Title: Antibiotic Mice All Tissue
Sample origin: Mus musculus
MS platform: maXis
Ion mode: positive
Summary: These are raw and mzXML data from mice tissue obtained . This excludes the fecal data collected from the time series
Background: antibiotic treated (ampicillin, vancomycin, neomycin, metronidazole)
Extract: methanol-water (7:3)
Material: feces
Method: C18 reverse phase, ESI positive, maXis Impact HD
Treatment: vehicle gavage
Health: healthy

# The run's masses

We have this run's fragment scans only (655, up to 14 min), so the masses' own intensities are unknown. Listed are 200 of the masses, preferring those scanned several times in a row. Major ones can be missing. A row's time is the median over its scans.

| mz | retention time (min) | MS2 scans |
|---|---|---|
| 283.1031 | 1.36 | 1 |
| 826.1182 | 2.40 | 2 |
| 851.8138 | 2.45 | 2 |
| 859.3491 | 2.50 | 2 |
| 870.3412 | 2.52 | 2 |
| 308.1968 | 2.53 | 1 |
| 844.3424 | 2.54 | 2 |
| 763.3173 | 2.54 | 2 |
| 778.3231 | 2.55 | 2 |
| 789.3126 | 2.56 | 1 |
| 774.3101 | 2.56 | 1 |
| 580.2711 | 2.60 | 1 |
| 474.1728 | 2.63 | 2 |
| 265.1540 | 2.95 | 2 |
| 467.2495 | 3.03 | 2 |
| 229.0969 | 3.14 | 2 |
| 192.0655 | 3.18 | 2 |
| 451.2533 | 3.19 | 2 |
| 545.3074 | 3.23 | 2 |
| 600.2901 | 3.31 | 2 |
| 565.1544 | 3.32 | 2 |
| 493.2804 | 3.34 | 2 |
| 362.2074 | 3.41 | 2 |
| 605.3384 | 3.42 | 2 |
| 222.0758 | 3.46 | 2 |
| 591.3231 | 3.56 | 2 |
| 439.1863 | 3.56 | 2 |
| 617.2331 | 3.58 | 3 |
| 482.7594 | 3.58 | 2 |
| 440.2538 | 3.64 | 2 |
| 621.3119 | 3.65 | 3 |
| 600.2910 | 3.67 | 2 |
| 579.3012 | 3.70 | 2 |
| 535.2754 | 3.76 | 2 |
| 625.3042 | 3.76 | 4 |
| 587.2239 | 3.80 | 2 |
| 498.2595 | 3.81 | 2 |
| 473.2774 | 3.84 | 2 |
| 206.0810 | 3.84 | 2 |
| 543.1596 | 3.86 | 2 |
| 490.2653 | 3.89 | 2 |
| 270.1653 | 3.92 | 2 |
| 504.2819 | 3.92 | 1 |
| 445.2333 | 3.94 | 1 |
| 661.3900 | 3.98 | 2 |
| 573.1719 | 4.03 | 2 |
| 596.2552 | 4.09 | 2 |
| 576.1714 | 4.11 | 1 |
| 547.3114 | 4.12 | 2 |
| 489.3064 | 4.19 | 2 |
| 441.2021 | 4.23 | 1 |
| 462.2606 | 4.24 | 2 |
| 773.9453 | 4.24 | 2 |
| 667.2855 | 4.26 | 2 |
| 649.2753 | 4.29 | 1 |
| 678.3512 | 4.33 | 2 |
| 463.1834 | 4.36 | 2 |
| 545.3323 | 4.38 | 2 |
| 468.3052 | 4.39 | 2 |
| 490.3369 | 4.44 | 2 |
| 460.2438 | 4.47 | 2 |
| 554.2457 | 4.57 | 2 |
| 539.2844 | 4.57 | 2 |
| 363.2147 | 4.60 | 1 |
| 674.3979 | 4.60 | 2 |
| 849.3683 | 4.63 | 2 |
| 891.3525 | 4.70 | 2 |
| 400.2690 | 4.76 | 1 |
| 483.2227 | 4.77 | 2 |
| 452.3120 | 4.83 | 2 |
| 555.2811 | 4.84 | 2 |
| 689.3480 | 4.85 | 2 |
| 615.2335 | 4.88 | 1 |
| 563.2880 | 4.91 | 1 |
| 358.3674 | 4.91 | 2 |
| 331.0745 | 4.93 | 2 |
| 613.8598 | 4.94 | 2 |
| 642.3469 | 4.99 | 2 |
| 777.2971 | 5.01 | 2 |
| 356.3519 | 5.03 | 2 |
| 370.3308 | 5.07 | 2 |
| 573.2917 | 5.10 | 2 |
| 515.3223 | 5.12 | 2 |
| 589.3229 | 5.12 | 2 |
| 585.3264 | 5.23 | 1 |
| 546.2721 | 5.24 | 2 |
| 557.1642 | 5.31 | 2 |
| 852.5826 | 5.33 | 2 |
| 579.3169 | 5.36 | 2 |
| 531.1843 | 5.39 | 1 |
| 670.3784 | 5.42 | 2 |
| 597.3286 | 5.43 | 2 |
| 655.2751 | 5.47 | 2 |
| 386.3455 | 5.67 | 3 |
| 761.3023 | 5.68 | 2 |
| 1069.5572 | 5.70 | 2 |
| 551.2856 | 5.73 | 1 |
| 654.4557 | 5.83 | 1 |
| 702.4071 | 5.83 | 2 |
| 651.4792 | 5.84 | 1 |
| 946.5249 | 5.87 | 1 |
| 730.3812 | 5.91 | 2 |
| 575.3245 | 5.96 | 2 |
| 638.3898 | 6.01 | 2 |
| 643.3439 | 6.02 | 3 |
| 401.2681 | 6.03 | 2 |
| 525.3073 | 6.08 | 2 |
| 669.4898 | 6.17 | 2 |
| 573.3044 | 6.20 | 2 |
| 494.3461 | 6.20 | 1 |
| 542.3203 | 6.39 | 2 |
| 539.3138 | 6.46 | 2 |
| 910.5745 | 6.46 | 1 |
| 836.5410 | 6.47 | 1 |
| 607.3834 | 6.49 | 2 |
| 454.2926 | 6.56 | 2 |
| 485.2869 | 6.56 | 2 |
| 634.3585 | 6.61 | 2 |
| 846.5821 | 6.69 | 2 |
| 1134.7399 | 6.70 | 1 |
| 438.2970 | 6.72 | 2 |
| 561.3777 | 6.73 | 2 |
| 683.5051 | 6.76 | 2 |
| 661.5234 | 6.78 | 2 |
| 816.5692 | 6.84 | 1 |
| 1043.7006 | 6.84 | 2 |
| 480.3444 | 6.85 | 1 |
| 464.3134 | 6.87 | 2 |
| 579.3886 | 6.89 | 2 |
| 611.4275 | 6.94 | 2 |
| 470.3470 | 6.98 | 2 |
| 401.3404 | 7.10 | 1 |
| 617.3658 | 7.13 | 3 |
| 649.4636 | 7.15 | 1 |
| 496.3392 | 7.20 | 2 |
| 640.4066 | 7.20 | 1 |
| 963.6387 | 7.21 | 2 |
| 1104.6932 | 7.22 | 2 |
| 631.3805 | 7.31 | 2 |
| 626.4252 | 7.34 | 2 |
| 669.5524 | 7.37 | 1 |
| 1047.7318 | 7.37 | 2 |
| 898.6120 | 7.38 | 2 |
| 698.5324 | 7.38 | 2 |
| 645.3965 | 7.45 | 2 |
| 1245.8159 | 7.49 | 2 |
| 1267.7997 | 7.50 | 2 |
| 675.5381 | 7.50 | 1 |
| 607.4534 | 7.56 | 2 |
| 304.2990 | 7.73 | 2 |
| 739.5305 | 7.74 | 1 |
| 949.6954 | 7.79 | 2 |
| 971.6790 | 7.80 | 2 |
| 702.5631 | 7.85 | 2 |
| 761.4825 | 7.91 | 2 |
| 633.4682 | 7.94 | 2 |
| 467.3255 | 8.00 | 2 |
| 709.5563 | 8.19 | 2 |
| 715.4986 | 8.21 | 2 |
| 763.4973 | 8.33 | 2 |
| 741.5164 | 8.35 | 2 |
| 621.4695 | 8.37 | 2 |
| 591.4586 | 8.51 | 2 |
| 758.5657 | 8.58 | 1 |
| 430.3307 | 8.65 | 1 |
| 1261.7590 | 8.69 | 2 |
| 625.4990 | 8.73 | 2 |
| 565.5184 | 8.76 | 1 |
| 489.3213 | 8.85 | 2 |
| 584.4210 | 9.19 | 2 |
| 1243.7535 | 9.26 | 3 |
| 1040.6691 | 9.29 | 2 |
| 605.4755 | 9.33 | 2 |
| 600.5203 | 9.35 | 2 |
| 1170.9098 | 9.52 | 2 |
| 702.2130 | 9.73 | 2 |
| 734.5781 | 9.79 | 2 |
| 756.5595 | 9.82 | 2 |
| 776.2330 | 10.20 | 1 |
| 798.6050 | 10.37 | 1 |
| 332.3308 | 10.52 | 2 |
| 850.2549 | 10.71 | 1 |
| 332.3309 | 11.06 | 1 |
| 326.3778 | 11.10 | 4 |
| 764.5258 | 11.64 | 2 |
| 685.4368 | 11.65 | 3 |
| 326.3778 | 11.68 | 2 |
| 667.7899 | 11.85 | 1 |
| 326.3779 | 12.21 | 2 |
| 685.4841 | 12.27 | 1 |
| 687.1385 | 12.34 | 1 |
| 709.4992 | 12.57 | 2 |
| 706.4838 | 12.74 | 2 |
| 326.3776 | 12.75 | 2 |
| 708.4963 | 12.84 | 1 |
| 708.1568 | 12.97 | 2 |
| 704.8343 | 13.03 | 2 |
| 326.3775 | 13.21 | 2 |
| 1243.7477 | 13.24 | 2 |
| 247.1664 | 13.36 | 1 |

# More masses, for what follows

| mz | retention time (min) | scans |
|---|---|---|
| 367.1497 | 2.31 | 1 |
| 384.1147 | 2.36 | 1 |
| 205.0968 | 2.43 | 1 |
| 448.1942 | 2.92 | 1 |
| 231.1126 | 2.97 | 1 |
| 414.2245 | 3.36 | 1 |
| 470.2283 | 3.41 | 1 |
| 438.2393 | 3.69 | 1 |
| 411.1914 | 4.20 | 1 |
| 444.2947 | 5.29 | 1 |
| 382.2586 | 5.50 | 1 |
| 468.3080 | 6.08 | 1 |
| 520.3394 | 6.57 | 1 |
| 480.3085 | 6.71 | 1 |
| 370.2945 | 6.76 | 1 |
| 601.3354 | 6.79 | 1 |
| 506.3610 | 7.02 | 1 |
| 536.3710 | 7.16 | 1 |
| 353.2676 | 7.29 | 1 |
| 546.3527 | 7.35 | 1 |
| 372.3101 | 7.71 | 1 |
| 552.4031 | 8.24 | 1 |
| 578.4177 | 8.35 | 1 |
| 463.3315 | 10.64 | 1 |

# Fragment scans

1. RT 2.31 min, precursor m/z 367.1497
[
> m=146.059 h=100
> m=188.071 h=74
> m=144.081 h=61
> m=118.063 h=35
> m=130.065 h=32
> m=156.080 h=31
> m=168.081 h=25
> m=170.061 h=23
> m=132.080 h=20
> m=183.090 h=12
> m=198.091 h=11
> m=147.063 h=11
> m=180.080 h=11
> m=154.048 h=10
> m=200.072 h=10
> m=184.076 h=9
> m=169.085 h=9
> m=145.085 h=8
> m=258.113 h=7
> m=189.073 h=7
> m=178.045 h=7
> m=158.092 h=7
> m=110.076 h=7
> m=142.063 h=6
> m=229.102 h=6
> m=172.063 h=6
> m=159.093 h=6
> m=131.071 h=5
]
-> Tentatively 1-beta-D-Glucopyranosyl-L-tryptophan, NC(Cc1cn(C2OC(CO)C(O)C(O)C2O)c2ccccc12)C(=O)O (C17H22N2O7, [M+H]+). Likely class: Nucleoside and nucleotide analogues.
Possible structures for C17H22N2O7 [M+H]+ (probability): 1-beta-D-Glucopyranosyl-L-tryptophan, NC(Cc1cn(C2OC(CO)C(O)C(O)C2O)c2ccccc12)C(=O)O (68%); Tryptophan 2-C-mannoside, NC(Cc1c(C2OC(CO)C(O)C(O)C2O)[nH]c2ccccc12)C(=O)O (9%); other (23%)
Peak assignments: m/z 130.065 C9H8N+; m/z 132.080 C9H10N+; m/z 144.081 C10H10N+; m/z 146.059 C9H8NO+; m/z 156.080 C11H10N+; m/z 168.081 C12H10N+; m/z 180.080 C13H10N+; m/z 183.090 C9H13NO3+•; m/z 184.076 C12H10NO+; m/z 188.071 C11H10NO2+; m/z 198.091 C13H12NO+; m/z 229.102 C6H17N2O7+; m/z 258.113 C15H16NO3+

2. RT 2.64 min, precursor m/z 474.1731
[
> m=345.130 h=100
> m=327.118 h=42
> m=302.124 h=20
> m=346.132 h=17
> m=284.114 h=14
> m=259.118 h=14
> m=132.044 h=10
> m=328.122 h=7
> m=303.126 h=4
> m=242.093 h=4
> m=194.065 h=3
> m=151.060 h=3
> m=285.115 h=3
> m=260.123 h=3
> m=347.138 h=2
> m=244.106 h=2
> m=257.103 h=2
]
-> [M+H]+ of C20H23N7O7, probably Folinic acid, Nc1nc(=O)c2c([nH]1)NCC(CNc1ccc(C(=O)NC(CCC(=O)O)C(=O)O)cc1)N2C=O. Likely class: Carboxylic acids and derivatives.
Possible structures for C20H23N7O7 [M+H]+ (probability): Folinic acid, Nc1nc(=O)c2c([nH]1)NCC(CNc1ccc(C(=O)NC(CCC(=O)O)C(=O)O)cc1)N2C=O (75%); CN1C(=O)c2nc(N)nc(=O)n2CC1CNc1ccc(C(=O)NC(CCC(=O)O)C(=O)O)cc1 (5%); 10-Formyltetrahydrofolate, Nc1nc2c(c(=O)[nH]1)NC(CN(C=O)c1ccc(C(=O)NC(CCC(=O)O)C(=O)O)cc1)CN2 (3%); other (17%)
Peak assignments: m/z 132.044 C8H6NO+; m/z 284.114 C14H14N5O2+; m/z 302.124 C14H16N5O3+; m/z 345.130 C15H17N6O4+

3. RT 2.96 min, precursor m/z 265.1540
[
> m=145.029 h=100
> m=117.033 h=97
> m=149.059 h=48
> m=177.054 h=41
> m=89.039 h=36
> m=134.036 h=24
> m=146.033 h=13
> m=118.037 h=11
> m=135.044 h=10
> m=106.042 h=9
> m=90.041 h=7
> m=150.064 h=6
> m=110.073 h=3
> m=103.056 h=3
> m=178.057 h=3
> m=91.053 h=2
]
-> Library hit: Feruloylputrescine; C14H20N2O3; [M+H]+; COc1cc(C=CC(=O)NCCCCN)ccc1O.
Peak assignments: m/z 89.039 C7H5+; m/z 91.053 C7H7+ benzyl/tropylium; m/z 117.033 C8H5O+; m/z 134.036 C8H6O2+•; m/z 135.044 C8H7O2+; m/z 145.029 C9H5O2+; m/z 149.059 C9H9O2+ from *C=Cc1ccc(O)c(OC)c1; m/z 177.054 C10H9O3+ feruloyl acylium

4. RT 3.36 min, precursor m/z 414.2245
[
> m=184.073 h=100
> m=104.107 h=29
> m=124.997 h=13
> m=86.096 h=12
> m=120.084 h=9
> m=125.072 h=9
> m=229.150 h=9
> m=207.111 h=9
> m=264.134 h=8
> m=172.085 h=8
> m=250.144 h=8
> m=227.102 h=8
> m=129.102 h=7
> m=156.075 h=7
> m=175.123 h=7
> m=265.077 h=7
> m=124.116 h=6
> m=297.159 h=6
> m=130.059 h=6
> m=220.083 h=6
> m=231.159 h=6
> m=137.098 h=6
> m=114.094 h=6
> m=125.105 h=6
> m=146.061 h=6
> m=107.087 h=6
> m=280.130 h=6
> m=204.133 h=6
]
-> Tentatively the lipid LPC 9:0;O (C17H36NO8P, [M+H]+).
Peak assignments: m/z 86.096 C5H12N+; m/z 104.107 C5H14NO+; m/z 184.073 C5H15NO4P+; m/z 231.159 C12H23O4+; m/z 250.144 C14H20NO3+; m/z 280.130 C11H23NO5P+

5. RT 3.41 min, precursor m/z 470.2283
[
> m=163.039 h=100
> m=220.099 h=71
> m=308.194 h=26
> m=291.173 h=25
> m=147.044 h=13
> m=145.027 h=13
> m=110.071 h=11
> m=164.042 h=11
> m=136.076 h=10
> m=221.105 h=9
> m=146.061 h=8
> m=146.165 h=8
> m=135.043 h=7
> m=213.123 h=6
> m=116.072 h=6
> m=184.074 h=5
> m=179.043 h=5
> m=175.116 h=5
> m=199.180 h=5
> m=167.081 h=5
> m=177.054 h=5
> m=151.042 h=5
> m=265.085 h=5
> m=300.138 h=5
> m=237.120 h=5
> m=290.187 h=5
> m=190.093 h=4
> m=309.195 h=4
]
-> Di-caffeoyl-spermidine, O=C(C=Cc1ccc(O)c(O)c1)NCCCCNCCCNC(=O)C=Cc1ccc(O)c(O)c1 or a close isomer (C25H31N3O6, [M+H]+).
Possible structures for C25H31N3O6 [M+H]+ (probability): Di-caffeoyl-spermidine, O=C(C=Cc1ccc(O)c(O)c1)NCCCCNCCCNC(=O)C=Cc1ccc(O)c(O)c1 (42%); NCCCCN(CCCNC(=O)C=Cc1ccc(O)c(O)c1)C(=O)C=Cc1ccc(O)c(O)c1 (15%); NCCCN(CCCCNC(=O)C=Cc1ccc(O)c(O)c1)C(=O)C=Cc1ccc(O)c(O)c1 (4%); other (39%)
Peak assignments: m/z 110.071 C5H8N3+; m/z 136.076 C8H10NO+; m/z 146.061 C9H8NO+; m/z 146.165 C7H20N3+; m/z 147.044 C9H7O2+; m/z 163.039 C9H7O3+; m/z 167.081 C8H11N2O2+; m/z 177.054 C10H9O3+; m/z 199.180 C11H23N2O+; m/z 213.123 C10H17N2O3+; m/z 220.099 C15H12N2+•; m/z 265.085 C17H13O3+; m/z 290.187 C16H24N3O2+; m/z 291.173 C19H21N3+•

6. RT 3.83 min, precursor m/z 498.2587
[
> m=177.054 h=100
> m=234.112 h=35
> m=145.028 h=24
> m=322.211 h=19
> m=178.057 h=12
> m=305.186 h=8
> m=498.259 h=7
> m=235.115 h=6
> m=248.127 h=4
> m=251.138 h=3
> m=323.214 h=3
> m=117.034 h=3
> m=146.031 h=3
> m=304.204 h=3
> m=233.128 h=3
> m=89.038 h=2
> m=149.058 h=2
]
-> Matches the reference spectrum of Di-feruloyl-spermidine. Formula C27H35N3O6, ion [M+H]+, structure COc1cc(C=CC(=O)NCCCCNCCCNC(=O)C=Cc2ccc(O)c(OC)c2)ccc1O.
Peak assignments: m/z 145.028 C9H5O2+; m/z 177.054 C10H9O3+ feruloyl acylium; m/z 234.112 C13H16NO3+ from *CCCNC(=O)C=Cc1ccc(O)c(OC)c1; m/z 305.186 C17H25N2O3+; m/z 322.211 C17H28N3O3+; m/z 498.259 C27H36N3O6+ precursor

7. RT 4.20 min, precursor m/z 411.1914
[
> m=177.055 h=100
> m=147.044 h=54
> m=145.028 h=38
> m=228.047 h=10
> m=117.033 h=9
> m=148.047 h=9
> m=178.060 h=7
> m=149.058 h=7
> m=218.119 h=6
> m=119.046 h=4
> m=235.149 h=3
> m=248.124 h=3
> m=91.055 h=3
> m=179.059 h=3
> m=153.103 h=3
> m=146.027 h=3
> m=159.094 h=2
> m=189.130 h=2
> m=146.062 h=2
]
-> Tentatively COc1cc(C=CC(=O)NCCCCNC(=O)C=Cc2ccc(O)cc2)ccc1O (C23H26N2O5, [M+H]+). Likely class: Cinnamic acids and derivatives.
Possible structures for C23H26N2O5 [M+H]+ (probability): COc1cc(C=CC(=O)NCCCCNC(=O)C=Cc2ccc(O)cc2)ccc1O (70%); Coumaroyl feruloylputrescine, COc1cc(C=CC(=O)N(CCCCN)C(=O)C=Cc2ccc(O)cc2)ccc1O (4%); other (26%)
Peak assignments: m/z 117.033 C8H5O+; m/z 119.046 C3H7N2O3+; m/z 145.028 C9H5O2+; m/z 147.044 C9H7O2+; m/z 177.055 C10H9O3+

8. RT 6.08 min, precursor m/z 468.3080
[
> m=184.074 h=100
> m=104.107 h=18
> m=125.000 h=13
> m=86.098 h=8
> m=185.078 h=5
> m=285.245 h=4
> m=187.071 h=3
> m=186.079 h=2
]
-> lysophosphatidylcholine; LPC 14:0; C22H46NO7P; [M+H]+.
Peak assignments: m/z 104.107 C5H14NO+; m/z 125.000 C2H6O4P+; m/z 184.074 C5H15NO4P+

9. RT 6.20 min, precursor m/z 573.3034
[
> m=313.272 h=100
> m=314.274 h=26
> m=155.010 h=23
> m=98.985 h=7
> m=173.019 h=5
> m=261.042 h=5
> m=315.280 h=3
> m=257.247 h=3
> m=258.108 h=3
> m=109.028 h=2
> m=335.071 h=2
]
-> Likely the lipid LPI 16:0 (C25H49O12P, [M+H]+).
Peak assignments: m/z 98.985 H4O4P+; m/z 155.010 C3H8O5P+; m/z 313.272 C19H37O3+

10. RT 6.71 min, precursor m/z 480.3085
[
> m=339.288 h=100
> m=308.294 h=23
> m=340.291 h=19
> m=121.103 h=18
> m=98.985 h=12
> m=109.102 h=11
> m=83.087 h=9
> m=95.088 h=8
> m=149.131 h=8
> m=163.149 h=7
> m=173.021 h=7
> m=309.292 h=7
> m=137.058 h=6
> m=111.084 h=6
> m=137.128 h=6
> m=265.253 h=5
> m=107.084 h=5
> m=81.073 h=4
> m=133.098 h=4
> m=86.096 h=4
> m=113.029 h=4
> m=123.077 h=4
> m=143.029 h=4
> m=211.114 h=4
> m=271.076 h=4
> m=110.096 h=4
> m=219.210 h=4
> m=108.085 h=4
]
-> LPE 18:1, C23H46NO7P, [M+H]+; lysophosphatidylethanolamine by its class-specific fragments.
Peak assignments: m/z 98.985 H4O4P+; m/z 109.102 C8H13+; m/z 173.021 C3H10O6P+; m/z 265.253 C18H33O+; m/z 308.294 C20H38NO+; m/z 339.288 C21H39O3+

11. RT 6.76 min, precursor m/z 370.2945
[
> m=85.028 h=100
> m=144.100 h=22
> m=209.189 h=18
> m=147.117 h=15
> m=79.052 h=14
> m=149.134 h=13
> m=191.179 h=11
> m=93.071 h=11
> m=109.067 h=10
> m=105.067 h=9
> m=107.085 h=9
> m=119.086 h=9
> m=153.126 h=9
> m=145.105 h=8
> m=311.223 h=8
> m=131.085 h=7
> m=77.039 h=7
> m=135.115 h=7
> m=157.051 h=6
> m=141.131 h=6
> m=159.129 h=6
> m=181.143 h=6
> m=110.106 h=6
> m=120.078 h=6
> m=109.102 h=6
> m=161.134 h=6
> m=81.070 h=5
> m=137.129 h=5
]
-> Lipid: CAR 14:1 (C21H39NO4, [M+H]+).
Peak assignments: m/z 77.039 C6H5+; m/z 81.070 C6H9+; m/z 85.028 C4H5O2+; m/z 107.085 C8H11+; m/z 109.102 C8H13+; m/z 119.086 C9H11+; m/z 131.085 C10H11+; m/z 147.117 C11H15+; m/z 153.126 C10H17O+; m/z 191.179 C14H23+

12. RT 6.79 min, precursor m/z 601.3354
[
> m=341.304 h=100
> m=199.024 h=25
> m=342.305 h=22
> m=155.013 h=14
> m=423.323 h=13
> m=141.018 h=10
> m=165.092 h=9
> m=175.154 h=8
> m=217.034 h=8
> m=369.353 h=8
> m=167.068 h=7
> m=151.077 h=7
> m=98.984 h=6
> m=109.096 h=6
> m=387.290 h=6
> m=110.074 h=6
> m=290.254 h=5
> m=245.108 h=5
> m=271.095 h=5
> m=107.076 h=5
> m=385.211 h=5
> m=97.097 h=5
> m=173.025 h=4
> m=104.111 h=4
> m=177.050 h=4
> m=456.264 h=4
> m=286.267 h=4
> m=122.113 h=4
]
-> Tentatively the lipid LPI 18:0 (C27H53O12P, [M+H]+).
Peak assignments: m/z 98.984 H4O4P+; m/z 141.018 C6H5O4+; m/z 199.024 C8H7O6+; m/z 217.034 C8H9O7+; m/z 341.304 C21H41O3+; m/z 387.290 C25H39O3+; m/z 423.323 C22H48O5P+

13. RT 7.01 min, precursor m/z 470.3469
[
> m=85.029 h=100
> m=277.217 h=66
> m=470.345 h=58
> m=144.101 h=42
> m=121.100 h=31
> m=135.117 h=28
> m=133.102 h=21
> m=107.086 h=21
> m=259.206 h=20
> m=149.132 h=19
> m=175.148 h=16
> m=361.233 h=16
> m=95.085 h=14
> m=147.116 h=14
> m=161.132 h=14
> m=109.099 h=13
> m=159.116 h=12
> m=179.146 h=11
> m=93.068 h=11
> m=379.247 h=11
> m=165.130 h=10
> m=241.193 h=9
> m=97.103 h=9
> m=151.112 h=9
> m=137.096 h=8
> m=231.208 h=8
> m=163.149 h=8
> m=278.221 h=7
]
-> CAR 19:2;O2, C26H47NO6, [M+H]+; acylcarnitine by its class-specific fragments.
Peak assignments: m/z 85.029 C4H5O2+; m/z 95.085 C7H11+; m/z 107.086 C8H11+; m/z 121.100 C9H13+; m/z 135.117 C10H15+; m/z 137.096 C9H13O+; m/z 144.101 C7H14NO2+; m/z 147.116 C11H15+; m/z 149.132 C11H17+; m/z 151.112 C10H15O+; m/z 159.116 C12H15+; m/z 161.132 C12H17+; m/z 163.149 C12H19+; m/z 175.148 C13H19+; m/z 470.345 C26H48NO6+ precursor

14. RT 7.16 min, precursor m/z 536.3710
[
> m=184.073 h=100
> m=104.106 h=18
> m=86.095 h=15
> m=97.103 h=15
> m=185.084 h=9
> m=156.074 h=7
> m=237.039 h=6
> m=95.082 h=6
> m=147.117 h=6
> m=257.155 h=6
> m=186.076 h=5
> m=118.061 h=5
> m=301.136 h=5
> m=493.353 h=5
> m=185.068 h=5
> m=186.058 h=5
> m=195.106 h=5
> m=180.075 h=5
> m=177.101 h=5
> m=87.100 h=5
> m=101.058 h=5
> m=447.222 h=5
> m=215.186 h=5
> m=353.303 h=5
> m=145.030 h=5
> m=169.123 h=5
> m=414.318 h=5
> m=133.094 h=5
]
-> Lipid: LPC 19:1 (C27H54NO7P, [M+H]+).
Peak assignments: m/z 86.095 C5H12N+; m/z 147.117 C11H15+; m/z 184.073 C5H15NO4P+; m/z 186.076 C8H12NO4+

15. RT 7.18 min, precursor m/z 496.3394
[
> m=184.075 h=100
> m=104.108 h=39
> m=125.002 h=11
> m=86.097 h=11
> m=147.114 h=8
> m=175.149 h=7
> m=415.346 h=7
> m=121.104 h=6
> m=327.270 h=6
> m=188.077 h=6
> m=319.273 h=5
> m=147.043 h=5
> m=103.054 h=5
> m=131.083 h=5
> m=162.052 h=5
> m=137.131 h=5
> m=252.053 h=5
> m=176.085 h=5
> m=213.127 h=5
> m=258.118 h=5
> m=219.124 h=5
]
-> lysophosphatidylcholine; LPC 16:0; C24H50NO7P; [M+H]+.
Peak assignments: m/z 103.054 C8H7+; m/z 137.131 C10H17+; m/z 147.043 C9H7O2+; m/z 175.149 C13H19+; m/z 213.127 C15H17O+

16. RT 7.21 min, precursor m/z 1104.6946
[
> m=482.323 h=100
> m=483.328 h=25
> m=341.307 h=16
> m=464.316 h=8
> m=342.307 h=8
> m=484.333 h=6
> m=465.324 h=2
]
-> Tentatively the lipid LPC 20:4 (C28H50NO7P, [2M+NH4]+). This ion alone may not settle the call.

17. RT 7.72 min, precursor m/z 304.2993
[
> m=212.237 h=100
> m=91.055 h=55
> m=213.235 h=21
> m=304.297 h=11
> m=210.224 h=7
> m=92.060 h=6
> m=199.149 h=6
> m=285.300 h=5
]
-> [M]+ of C21H38N; probably Benzododecinium, CCCCCCCCCCCC[N+](C)(C)Cc1ccccc1 or a near isomer. Likely class: Benzene and substituted derivatives.
Peak assignments: m/z 91.055 C7H7+; m/z 212.237 C14H30N+ (loss of C7H8); m/z 304.297 C21H38N+ precursor

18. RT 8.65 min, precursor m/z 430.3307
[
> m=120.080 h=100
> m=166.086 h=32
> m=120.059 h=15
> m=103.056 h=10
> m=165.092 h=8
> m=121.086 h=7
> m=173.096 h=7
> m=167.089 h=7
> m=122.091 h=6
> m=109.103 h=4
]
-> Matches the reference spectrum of FA 18:1 amide of phenylalanine: C27H43NO3, ion [M+H]+.
Peak assignments: m/z 120.080 C8H10N+; m/z 121.086 C5H13O3+; m/z 166.086 C9H12NO2+

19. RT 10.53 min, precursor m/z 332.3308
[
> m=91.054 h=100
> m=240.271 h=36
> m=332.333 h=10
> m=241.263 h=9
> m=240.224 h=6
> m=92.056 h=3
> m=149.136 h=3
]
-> [M]+ of C23H42N; probably Benzyl-dimethyl-tetradecylammonium, CCCCCCCCCCCCCC[N+](C)(C)Cc1ccccc1 or a near isomer. This scan alone may not settle the call.
Possible structures (probability): Benzyl-dimethyl-tetradecylammonium, CCCCCCCCCCCCCC[N+](C)(C)Cc1ccccc1 as [M]+ (45%); Piptamine(antibiotic), CCCCCCCCCCCCCCCN(C)Cc1ccccc1 as [M+H]+ (5%); N-benzylhexadecan-1-amine, CCCCCCCCCCCCCCCCNCc1ccccc1 as [M+H]+ (5%); other (45%)
Peak assignments: m/z 91.054 C7H7+; m/z 332.333 C23H42N+ precursor

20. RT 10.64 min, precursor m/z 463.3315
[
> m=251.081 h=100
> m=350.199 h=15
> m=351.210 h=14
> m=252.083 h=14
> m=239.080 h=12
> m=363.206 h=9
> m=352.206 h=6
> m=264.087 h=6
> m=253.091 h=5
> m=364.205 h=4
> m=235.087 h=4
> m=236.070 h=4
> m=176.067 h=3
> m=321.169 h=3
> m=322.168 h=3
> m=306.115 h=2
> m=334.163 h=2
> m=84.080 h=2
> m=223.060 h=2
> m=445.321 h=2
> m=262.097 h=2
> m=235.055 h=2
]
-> Tentatively 1,4-bis(octylamino)anthracene-9,10-dione, CCCCCCCCNc1ccc(NCCCCCCCC)c2c1C(=O)c1ccccc1C2=O or a related isomer (C30H42N2O2, [M+H]+).
Possible structures for C30H42N2O2 [M+H]+ (probability): 1,4-bis(octylamino)anthracene-9,10-dione, CCCCCCCCNc1ccc(NCCCCCCCC)c2c1C(=O)c1ccccc1C2=O (26%); 1,4-bis(2-ethylhexylamino)anthracene-9,10-dione, CCCCC(CC)CNc1ccc(NCC(CC)CCCC)c2c1C(=O)c1ccccc1C2=O (26%); other (48%)
Peak assignments: m/z 239.080 C14H11N2O2+; m/z 251.081 C15H11N2O2+; m/z 350.199 C22H26N2O2+•; m/z 363.206 C23H27N2O2+

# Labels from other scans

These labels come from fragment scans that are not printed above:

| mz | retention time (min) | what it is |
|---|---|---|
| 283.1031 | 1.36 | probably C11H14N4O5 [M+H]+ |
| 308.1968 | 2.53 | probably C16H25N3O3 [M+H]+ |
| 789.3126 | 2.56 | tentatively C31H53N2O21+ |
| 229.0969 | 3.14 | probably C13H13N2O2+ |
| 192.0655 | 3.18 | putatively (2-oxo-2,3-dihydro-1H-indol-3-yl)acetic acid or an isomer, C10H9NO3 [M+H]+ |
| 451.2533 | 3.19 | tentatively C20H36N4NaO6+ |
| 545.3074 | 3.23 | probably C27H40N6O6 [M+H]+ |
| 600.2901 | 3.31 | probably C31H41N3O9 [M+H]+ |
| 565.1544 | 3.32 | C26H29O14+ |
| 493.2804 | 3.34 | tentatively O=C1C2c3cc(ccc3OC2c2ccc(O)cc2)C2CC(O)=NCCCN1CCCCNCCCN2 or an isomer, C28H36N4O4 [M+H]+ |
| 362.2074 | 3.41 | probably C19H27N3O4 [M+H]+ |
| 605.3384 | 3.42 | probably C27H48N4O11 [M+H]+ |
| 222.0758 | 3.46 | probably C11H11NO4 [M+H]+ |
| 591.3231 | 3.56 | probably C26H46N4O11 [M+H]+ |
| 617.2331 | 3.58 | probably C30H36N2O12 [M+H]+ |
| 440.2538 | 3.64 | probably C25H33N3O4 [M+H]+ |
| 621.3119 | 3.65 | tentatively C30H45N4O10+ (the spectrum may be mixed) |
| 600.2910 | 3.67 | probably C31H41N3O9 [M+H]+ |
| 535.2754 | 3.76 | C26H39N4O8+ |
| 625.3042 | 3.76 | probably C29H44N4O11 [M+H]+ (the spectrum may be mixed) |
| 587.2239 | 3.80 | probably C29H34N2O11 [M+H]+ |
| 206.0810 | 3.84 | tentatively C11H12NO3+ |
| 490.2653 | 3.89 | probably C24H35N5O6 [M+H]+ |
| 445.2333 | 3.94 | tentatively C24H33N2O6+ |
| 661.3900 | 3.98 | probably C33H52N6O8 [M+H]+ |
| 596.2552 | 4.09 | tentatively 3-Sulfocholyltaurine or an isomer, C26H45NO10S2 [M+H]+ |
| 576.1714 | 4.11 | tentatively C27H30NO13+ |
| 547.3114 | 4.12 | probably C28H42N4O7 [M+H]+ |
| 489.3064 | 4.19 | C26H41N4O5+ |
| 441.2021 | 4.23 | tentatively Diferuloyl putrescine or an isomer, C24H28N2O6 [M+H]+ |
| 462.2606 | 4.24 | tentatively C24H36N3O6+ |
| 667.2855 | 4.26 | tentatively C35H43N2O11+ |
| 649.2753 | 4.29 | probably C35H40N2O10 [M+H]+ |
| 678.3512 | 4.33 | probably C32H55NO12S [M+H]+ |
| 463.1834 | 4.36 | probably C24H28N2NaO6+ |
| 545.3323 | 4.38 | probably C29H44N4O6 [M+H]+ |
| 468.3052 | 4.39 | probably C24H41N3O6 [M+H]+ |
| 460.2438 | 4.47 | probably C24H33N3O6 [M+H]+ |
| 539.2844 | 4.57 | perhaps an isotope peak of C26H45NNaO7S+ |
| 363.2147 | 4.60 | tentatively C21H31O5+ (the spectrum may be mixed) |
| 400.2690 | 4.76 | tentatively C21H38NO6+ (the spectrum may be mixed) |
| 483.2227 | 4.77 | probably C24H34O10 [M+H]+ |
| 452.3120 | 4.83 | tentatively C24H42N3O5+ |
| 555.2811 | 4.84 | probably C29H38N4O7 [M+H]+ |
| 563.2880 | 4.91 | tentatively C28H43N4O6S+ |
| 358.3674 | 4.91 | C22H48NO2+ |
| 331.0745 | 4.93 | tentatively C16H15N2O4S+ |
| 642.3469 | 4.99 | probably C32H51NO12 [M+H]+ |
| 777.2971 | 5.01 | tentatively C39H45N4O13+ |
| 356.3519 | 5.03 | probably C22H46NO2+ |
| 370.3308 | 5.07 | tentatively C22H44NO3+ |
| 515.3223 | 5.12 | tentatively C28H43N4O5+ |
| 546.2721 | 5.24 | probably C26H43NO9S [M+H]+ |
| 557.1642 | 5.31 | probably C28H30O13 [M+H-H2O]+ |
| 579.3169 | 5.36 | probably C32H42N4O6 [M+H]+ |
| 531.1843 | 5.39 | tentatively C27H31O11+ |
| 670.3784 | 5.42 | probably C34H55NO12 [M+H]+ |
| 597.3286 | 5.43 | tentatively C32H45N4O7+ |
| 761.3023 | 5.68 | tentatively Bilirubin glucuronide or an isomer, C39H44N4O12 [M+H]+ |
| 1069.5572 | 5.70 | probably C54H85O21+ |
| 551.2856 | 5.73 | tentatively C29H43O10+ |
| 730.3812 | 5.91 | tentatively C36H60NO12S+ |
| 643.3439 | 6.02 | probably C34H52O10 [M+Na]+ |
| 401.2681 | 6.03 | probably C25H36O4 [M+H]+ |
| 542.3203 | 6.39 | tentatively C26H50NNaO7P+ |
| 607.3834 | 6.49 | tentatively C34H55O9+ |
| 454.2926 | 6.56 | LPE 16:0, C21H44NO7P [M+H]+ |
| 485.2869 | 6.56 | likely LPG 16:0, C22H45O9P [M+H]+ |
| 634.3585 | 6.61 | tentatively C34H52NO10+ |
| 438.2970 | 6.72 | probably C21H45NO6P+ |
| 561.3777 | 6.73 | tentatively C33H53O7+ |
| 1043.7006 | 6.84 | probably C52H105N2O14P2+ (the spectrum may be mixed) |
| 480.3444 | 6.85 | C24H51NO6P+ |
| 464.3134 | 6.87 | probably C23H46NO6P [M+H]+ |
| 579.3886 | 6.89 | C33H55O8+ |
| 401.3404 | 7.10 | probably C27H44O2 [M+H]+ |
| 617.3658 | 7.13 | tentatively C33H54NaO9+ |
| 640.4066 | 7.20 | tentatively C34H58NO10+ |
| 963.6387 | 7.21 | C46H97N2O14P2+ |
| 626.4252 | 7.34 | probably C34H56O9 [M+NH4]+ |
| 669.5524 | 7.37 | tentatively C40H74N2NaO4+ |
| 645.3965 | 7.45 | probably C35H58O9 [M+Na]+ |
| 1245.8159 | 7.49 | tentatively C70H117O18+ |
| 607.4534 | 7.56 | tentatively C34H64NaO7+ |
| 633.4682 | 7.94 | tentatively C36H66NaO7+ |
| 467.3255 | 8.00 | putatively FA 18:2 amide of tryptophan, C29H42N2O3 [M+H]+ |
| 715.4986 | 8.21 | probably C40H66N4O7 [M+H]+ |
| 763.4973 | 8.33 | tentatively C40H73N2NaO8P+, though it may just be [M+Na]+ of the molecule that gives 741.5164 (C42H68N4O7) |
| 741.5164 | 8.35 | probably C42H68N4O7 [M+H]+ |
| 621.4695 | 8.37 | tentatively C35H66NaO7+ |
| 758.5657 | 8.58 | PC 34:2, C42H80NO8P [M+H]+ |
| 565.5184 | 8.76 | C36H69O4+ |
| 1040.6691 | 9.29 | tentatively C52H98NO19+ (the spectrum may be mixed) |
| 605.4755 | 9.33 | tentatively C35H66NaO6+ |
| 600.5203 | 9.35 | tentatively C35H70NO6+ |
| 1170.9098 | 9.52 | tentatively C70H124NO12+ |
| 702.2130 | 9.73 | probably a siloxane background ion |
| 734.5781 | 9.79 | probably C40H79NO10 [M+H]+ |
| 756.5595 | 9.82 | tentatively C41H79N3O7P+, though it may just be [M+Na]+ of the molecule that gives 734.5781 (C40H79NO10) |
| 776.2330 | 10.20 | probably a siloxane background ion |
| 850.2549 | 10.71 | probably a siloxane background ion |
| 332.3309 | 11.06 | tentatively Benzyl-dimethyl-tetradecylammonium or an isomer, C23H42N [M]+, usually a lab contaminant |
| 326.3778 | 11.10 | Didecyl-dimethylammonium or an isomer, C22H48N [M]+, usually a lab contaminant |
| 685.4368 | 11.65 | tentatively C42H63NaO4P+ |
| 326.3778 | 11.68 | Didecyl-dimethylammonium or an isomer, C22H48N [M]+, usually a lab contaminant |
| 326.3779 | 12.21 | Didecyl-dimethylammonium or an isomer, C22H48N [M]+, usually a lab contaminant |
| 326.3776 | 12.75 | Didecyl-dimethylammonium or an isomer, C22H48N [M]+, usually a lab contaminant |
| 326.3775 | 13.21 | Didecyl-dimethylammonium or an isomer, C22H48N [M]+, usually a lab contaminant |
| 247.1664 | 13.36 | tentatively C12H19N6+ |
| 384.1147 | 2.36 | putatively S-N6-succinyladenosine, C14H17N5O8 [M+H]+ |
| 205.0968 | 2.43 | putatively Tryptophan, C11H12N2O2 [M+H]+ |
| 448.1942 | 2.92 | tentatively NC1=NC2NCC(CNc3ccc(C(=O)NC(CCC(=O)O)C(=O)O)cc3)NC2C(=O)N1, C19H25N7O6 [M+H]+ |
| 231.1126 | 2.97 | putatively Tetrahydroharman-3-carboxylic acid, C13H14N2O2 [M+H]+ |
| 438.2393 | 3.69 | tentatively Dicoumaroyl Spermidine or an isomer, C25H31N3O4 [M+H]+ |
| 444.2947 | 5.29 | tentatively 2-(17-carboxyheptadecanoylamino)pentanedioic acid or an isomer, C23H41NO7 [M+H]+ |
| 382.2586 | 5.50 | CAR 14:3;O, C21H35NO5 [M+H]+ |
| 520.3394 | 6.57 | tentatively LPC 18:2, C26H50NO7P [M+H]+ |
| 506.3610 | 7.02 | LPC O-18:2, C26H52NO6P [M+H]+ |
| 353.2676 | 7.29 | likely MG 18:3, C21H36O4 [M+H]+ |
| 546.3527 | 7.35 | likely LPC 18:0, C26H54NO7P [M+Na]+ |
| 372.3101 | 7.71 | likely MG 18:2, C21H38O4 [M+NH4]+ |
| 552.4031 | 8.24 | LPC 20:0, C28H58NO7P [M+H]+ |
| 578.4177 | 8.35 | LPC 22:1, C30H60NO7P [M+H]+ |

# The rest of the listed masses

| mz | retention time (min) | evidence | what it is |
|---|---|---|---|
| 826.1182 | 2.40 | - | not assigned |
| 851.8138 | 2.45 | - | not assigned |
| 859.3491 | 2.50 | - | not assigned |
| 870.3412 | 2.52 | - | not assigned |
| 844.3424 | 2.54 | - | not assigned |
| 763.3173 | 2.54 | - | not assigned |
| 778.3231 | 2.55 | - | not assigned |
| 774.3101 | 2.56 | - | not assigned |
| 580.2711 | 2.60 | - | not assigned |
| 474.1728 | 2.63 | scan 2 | likely Folinic acid, C20H23N7O7 [M+H]+ |
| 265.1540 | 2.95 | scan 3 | putatively Feruloylputrescine, C14H20N2O3 [M+H]+ |
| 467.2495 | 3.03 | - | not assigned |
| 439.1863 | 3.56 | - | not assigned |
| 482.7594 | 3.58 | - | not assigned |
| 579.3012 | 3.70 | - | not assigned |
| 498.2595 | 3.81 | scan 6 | putatively Di-feruloyl-spermidine, C27H35N3O6 [M+H]+ |
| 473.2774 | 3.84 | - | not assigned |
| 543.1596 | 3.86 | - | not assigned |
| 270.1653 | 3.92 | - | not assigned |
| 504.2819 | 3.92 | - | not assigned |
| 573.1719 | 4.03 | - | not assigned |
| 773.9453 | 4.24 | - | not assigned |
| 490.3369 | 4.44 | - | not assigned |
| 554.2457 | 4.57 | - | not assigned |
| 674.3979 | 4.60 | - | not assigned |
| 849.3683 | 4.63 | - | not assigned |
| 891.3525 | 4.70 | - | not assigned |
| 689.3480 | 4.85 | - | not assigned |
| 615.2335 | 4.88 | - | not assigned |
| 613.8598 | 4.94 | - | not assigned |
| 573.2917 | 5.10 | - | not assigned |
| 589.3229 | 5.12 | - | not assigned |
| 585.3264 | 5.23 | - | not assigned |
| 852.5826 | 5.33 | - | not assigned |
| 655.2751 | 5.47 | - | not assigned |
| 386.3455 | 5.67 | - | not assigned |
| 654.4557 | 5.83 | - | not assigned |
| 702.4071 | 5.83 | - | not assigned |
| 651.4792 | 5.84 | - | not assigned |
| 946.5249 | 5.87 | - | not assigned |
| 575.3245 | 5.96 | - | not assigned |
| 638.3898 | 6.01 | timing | probably [M+NH4]+ of the molecule that gives 643.3439 (C34H52O10) |
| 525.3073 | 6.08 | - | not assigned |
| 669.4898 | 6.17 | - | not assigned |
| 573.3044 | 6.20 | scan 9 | likely LPI 16:0, C25H49O12P [M+H]+ |
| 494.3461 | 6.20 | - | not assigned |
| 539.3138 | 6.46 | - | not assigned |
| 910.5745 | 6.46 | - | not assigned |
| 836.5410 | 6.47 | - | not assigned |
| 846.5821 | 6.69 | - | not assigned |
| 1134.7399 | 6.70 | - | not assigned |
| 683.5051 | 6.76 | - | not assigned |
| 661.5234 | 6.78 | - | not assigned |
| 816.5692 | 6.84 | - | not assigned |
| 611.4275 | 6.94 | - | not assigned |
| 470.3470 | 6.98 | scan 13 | CAR 19:2;O2, C26H47NO6 [M+H]+ |
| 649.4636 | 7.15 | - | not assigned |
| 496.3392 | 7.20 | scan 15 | LPC 16:0, C24H50NO7P [M+H]+ |
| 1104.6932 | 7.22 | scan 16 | tentatively LPC 20:4, C28H50NO7P [2M+NH4]+ |
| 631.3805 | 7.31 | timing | probably [M+Na]+ of the molecule that gives 626.4252 (C34H56O9) |
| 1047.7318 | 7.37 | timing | probably [2M+H]+ of the molecule that gives 546.3527 (likely LPC 18:0) |
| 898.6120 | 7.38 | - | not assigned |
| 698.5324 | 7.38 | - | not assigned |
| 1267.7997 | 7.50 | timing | probably [2M+Na]+ of the molecule that gives 645.3965 (C35H58O9) |
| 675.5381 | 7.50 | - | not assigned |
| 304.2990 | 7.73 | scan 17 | likely Benzododecinium or an isomer, C21H38N [M]+, usually a lab contaminant |
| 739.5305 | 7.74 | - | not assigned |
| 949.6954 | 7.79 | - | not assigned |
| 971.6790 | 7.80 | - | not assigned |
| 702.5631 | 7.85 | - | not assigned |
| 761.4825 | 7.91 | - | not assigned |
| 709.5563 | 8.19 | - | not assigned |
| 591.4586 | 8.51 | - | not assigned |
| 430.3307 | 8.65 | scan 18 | putatively FA 18:1 amide of phenylalanine, C27H43NO3 [M+H]+ |
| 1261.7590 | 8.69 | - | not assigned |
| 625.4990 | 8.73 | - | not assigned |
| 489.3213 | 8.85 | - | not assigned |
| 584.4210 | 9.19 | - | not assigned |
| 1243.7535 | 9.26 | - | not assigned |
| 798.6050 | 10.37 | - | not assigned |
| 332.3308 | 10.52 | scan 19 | likely Benzyl-dimethyl-tetradecylammonium or an isomer, C23H42N [M]+, usually a lab contaminant |
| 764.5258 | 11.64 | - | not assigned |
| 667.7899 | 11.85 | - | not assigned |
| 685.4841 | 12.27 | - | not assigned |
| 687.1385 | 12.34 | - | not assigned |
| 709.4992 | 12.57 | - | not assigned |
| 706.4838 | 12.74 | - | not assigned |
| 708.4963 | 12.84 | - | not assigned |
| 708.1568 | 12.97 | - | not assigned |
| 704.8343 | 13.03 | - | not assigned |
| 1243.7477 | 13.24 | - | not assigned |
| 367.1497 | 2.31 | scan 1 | tentatively 1-beta-D-Glucopyranosyl-L-tryptophan, C17H22N2O7 [M+H]+ |
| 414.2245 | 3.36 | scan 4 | tentatively LPC 9:0;O, C17H36NO8P [M+H]+ |
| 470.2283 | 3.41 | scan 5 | Di-caffeoyl-spermidine or an isomer, C25H31N3O6 [M+H]+ |
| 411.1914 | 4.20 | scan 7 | tentatively COc1cc(C=CC(=O)NCCCCNC(=O)C=Cc2ccc(O)cc2)ccc1O, C23H26N2O5 [M+H]+ |
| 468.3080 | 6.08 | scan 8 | LPC 14:0, C22H46NO7P [M+H]+ |
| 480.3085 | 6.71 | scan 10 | LPE 18:1, C23H46NO7P [M+H]+ |
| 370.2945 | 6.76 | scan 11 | CAR 14:1, C21H39NO4 [M+H]+ |
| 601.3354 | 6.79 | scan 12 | tentatively LPI 18:0, C27H53O12P [M+H]+ |
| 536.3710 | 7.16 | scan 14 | LPC 19:1, C27H54NO7P [M+H]+ |
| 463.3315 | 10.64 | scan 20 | tentatively 1,4-bis(octylamino)anthracene-9,10-dione or an isomer, C30H42N2O2 [M+H]+, usually a lab contaminant |

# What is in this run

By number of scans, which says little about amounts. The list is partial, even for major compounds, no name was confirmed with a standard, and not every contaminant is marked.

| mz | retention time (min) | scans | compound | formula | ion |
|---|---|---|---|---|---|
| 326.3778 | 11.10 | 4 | Didecyl-dimethylammonium or an isomer, usually a lab contaminant | C22H48N | [M]+ |
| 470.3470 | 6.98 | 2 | CAR 19:2;O2 | C26H47NO6 | [M+H]+ |
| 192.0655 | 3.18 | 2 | putatively (2-oxo-2,3-dihydro-1H-indol-3-yl)acetic acid or an isomer | C10H9NO3 | [M+H]+ |
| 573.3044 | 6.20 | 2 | likely LPI 16:0 | C25H49O12P | [M+H]+ |
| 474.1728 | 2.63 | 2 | likely Folinic acid | C20H23N7O7 | [M+H]+ |
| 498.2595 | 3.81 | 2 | putatively Di-feruloyl-spermidine | C27H35N3O6 | [M+H]+ |
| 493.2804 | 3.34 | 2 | tentatively O=C1C2c3cc(ccc3OC2c2ccc(O)cc2)C2CC(O)=NCCCN1CCCCNCCCN2 or an isomer | C28H36N4O4 | [M+H]+ |
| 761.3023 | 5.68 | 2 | tentatively Bilirubin glucuronide or an isomer | C39H44N4O12 | [M+H]+ |
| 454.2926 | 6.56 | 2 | LPE 16:0 | C21H44NO7P | [M+H]+ |
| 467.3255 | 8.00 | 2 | putatively FA 18:2 amide of tryptophan | C29H42N2O3 | [M+H]+ |
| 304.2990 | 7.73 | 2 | likely Benzododecinium or an isomer, usually a lab contaminant | C21H38N | [M]+ |
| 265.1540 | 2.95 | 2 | putatively Feruloylputrescine | C14H20N2O3 | [M+H]+ |
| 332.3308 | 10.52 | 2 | likely Benzyl-dimethyl-tetradecylammonium or an isomer, usually a lab contaminant | C23H42N | [M]+ |
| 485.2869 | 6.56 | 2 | likely LPG 16:0 | C22H45O9P | [M+H]+ |
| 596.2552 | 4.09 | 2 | tentatively 3-Sulfocholyltaurine or an isomer | C26H45NO10S2 | [M+H]+ |
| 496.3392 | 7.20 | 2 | LPC 16:0 | C24H50NO7P | [M+H]+ |
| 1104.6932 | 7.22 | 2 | tentatively LPC 20:4 | C28H50NO7P | [2M+NH4]+ |
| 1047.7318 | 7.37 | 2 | likely LPC 18:0 | C26H54NO7P | probably [2M+H]+ |
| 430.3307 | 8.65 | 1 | putatively FA 18:1 amide of phenylalanine | C27H43NO3 | [M+H]+ |
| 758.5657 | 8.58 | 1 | PC 34:2 | C42H80NO8P | [M+H]+ |
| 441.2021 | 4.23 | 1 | tentatively Diferuloyl putrescine or an isomer | C24H28N2O6 | [M+H]+ |
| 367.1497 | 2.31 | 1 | tentatively 1-beta-D-Glucopyranosyl-L-tryptophan | C17H22N2O7 | [M+H]+ |
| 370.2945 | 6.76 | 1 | CAR 14:1 | C21H39NO4 | [M+H]+ |
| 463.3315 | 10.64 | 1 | tentatively 1,4-bis(octylamino)anthracene-9,10-dione or an isomer, usually a lab contaminant | C30H42N2O2 | [M+H]+ |
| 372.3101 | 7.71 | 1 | likely MG 18:2 | C21H38O4 | [M+NH4]+ |
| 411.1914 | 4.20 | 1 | tentatively COc1cc(C=CC(=O)NCCCCNC(=O)C=Cc2ccc(O)cc2)ccc1O | C23H26N2O5 | [M+H]+ |
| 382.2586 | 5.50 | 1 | CAR 14:3;O | C21H35NO5 | [M+H]+ |
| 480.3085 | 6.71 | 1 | LPE 18:1 | C23H46NO7P | [M+H]+ |
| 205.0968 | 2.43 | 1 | putatively Tryptophan | C11H12N2O2 | [M+H]+ |
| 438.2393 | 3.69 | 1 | tentatively Dicoumaroyl Spermidine or an isomer | C25H31N3O4 | [M+H]+ |
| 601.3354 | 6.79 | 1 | tentatively LPI 18:0 | C27H53O12P | [M+H]+ |
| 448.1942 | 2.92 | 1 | tentatively NC1=NC2NCC(CNc3ccc(C(=O)NC(CCC(=O)O)C(=O)O)cc3)NC2C(=O)N1 | C19H25N7O6 | [M+H]+ |
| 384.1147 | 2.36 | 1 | putatively S-N6-succinyladenosine | C14H17N5O8 | [M+H]+ |
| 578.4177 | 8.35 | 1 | LPC 22:1 | C30H60NO7P | [M+H]+ |
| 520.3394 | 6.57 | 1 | tentatively LPC 18:2 | C26H50NO7P | [M+H]+ |
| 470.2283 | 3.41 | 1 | Di-caffeoyl-spermidine or an isomer | C25H31N3O6 | [M+H]+ |
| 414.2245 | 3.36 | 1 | tentatively LPC 9:0;O | C17H36NO8P | [M+H]+ |
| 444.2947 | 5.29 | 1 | tentatively 2-(17-carboxyheptadecanoylamino)pentanedioic acid or an isomer | C23H41NO7 | [M+H]+ |
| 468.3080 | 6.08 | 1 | LPC 14:0 | C22H46NO7P | [M+H]+ |
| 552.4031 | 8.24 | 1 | LPC 20:0 | C28H58NO7P | [M+H]+ |
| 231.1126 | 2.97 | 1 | putatively Tetrahydroharman-3-carboxylic acid | C13H14N2O2 | [M+H]+ |
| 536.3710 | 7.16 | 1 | LPC 19:1 | C27H54NO7P | [M+H]+ |
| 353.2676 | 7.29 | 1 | likely MG 18:3 | C21H36O4 | [M+H]+ |
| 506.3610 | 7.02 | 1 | LPC O-18:2 | C26H52NO6P | [M+H]+ |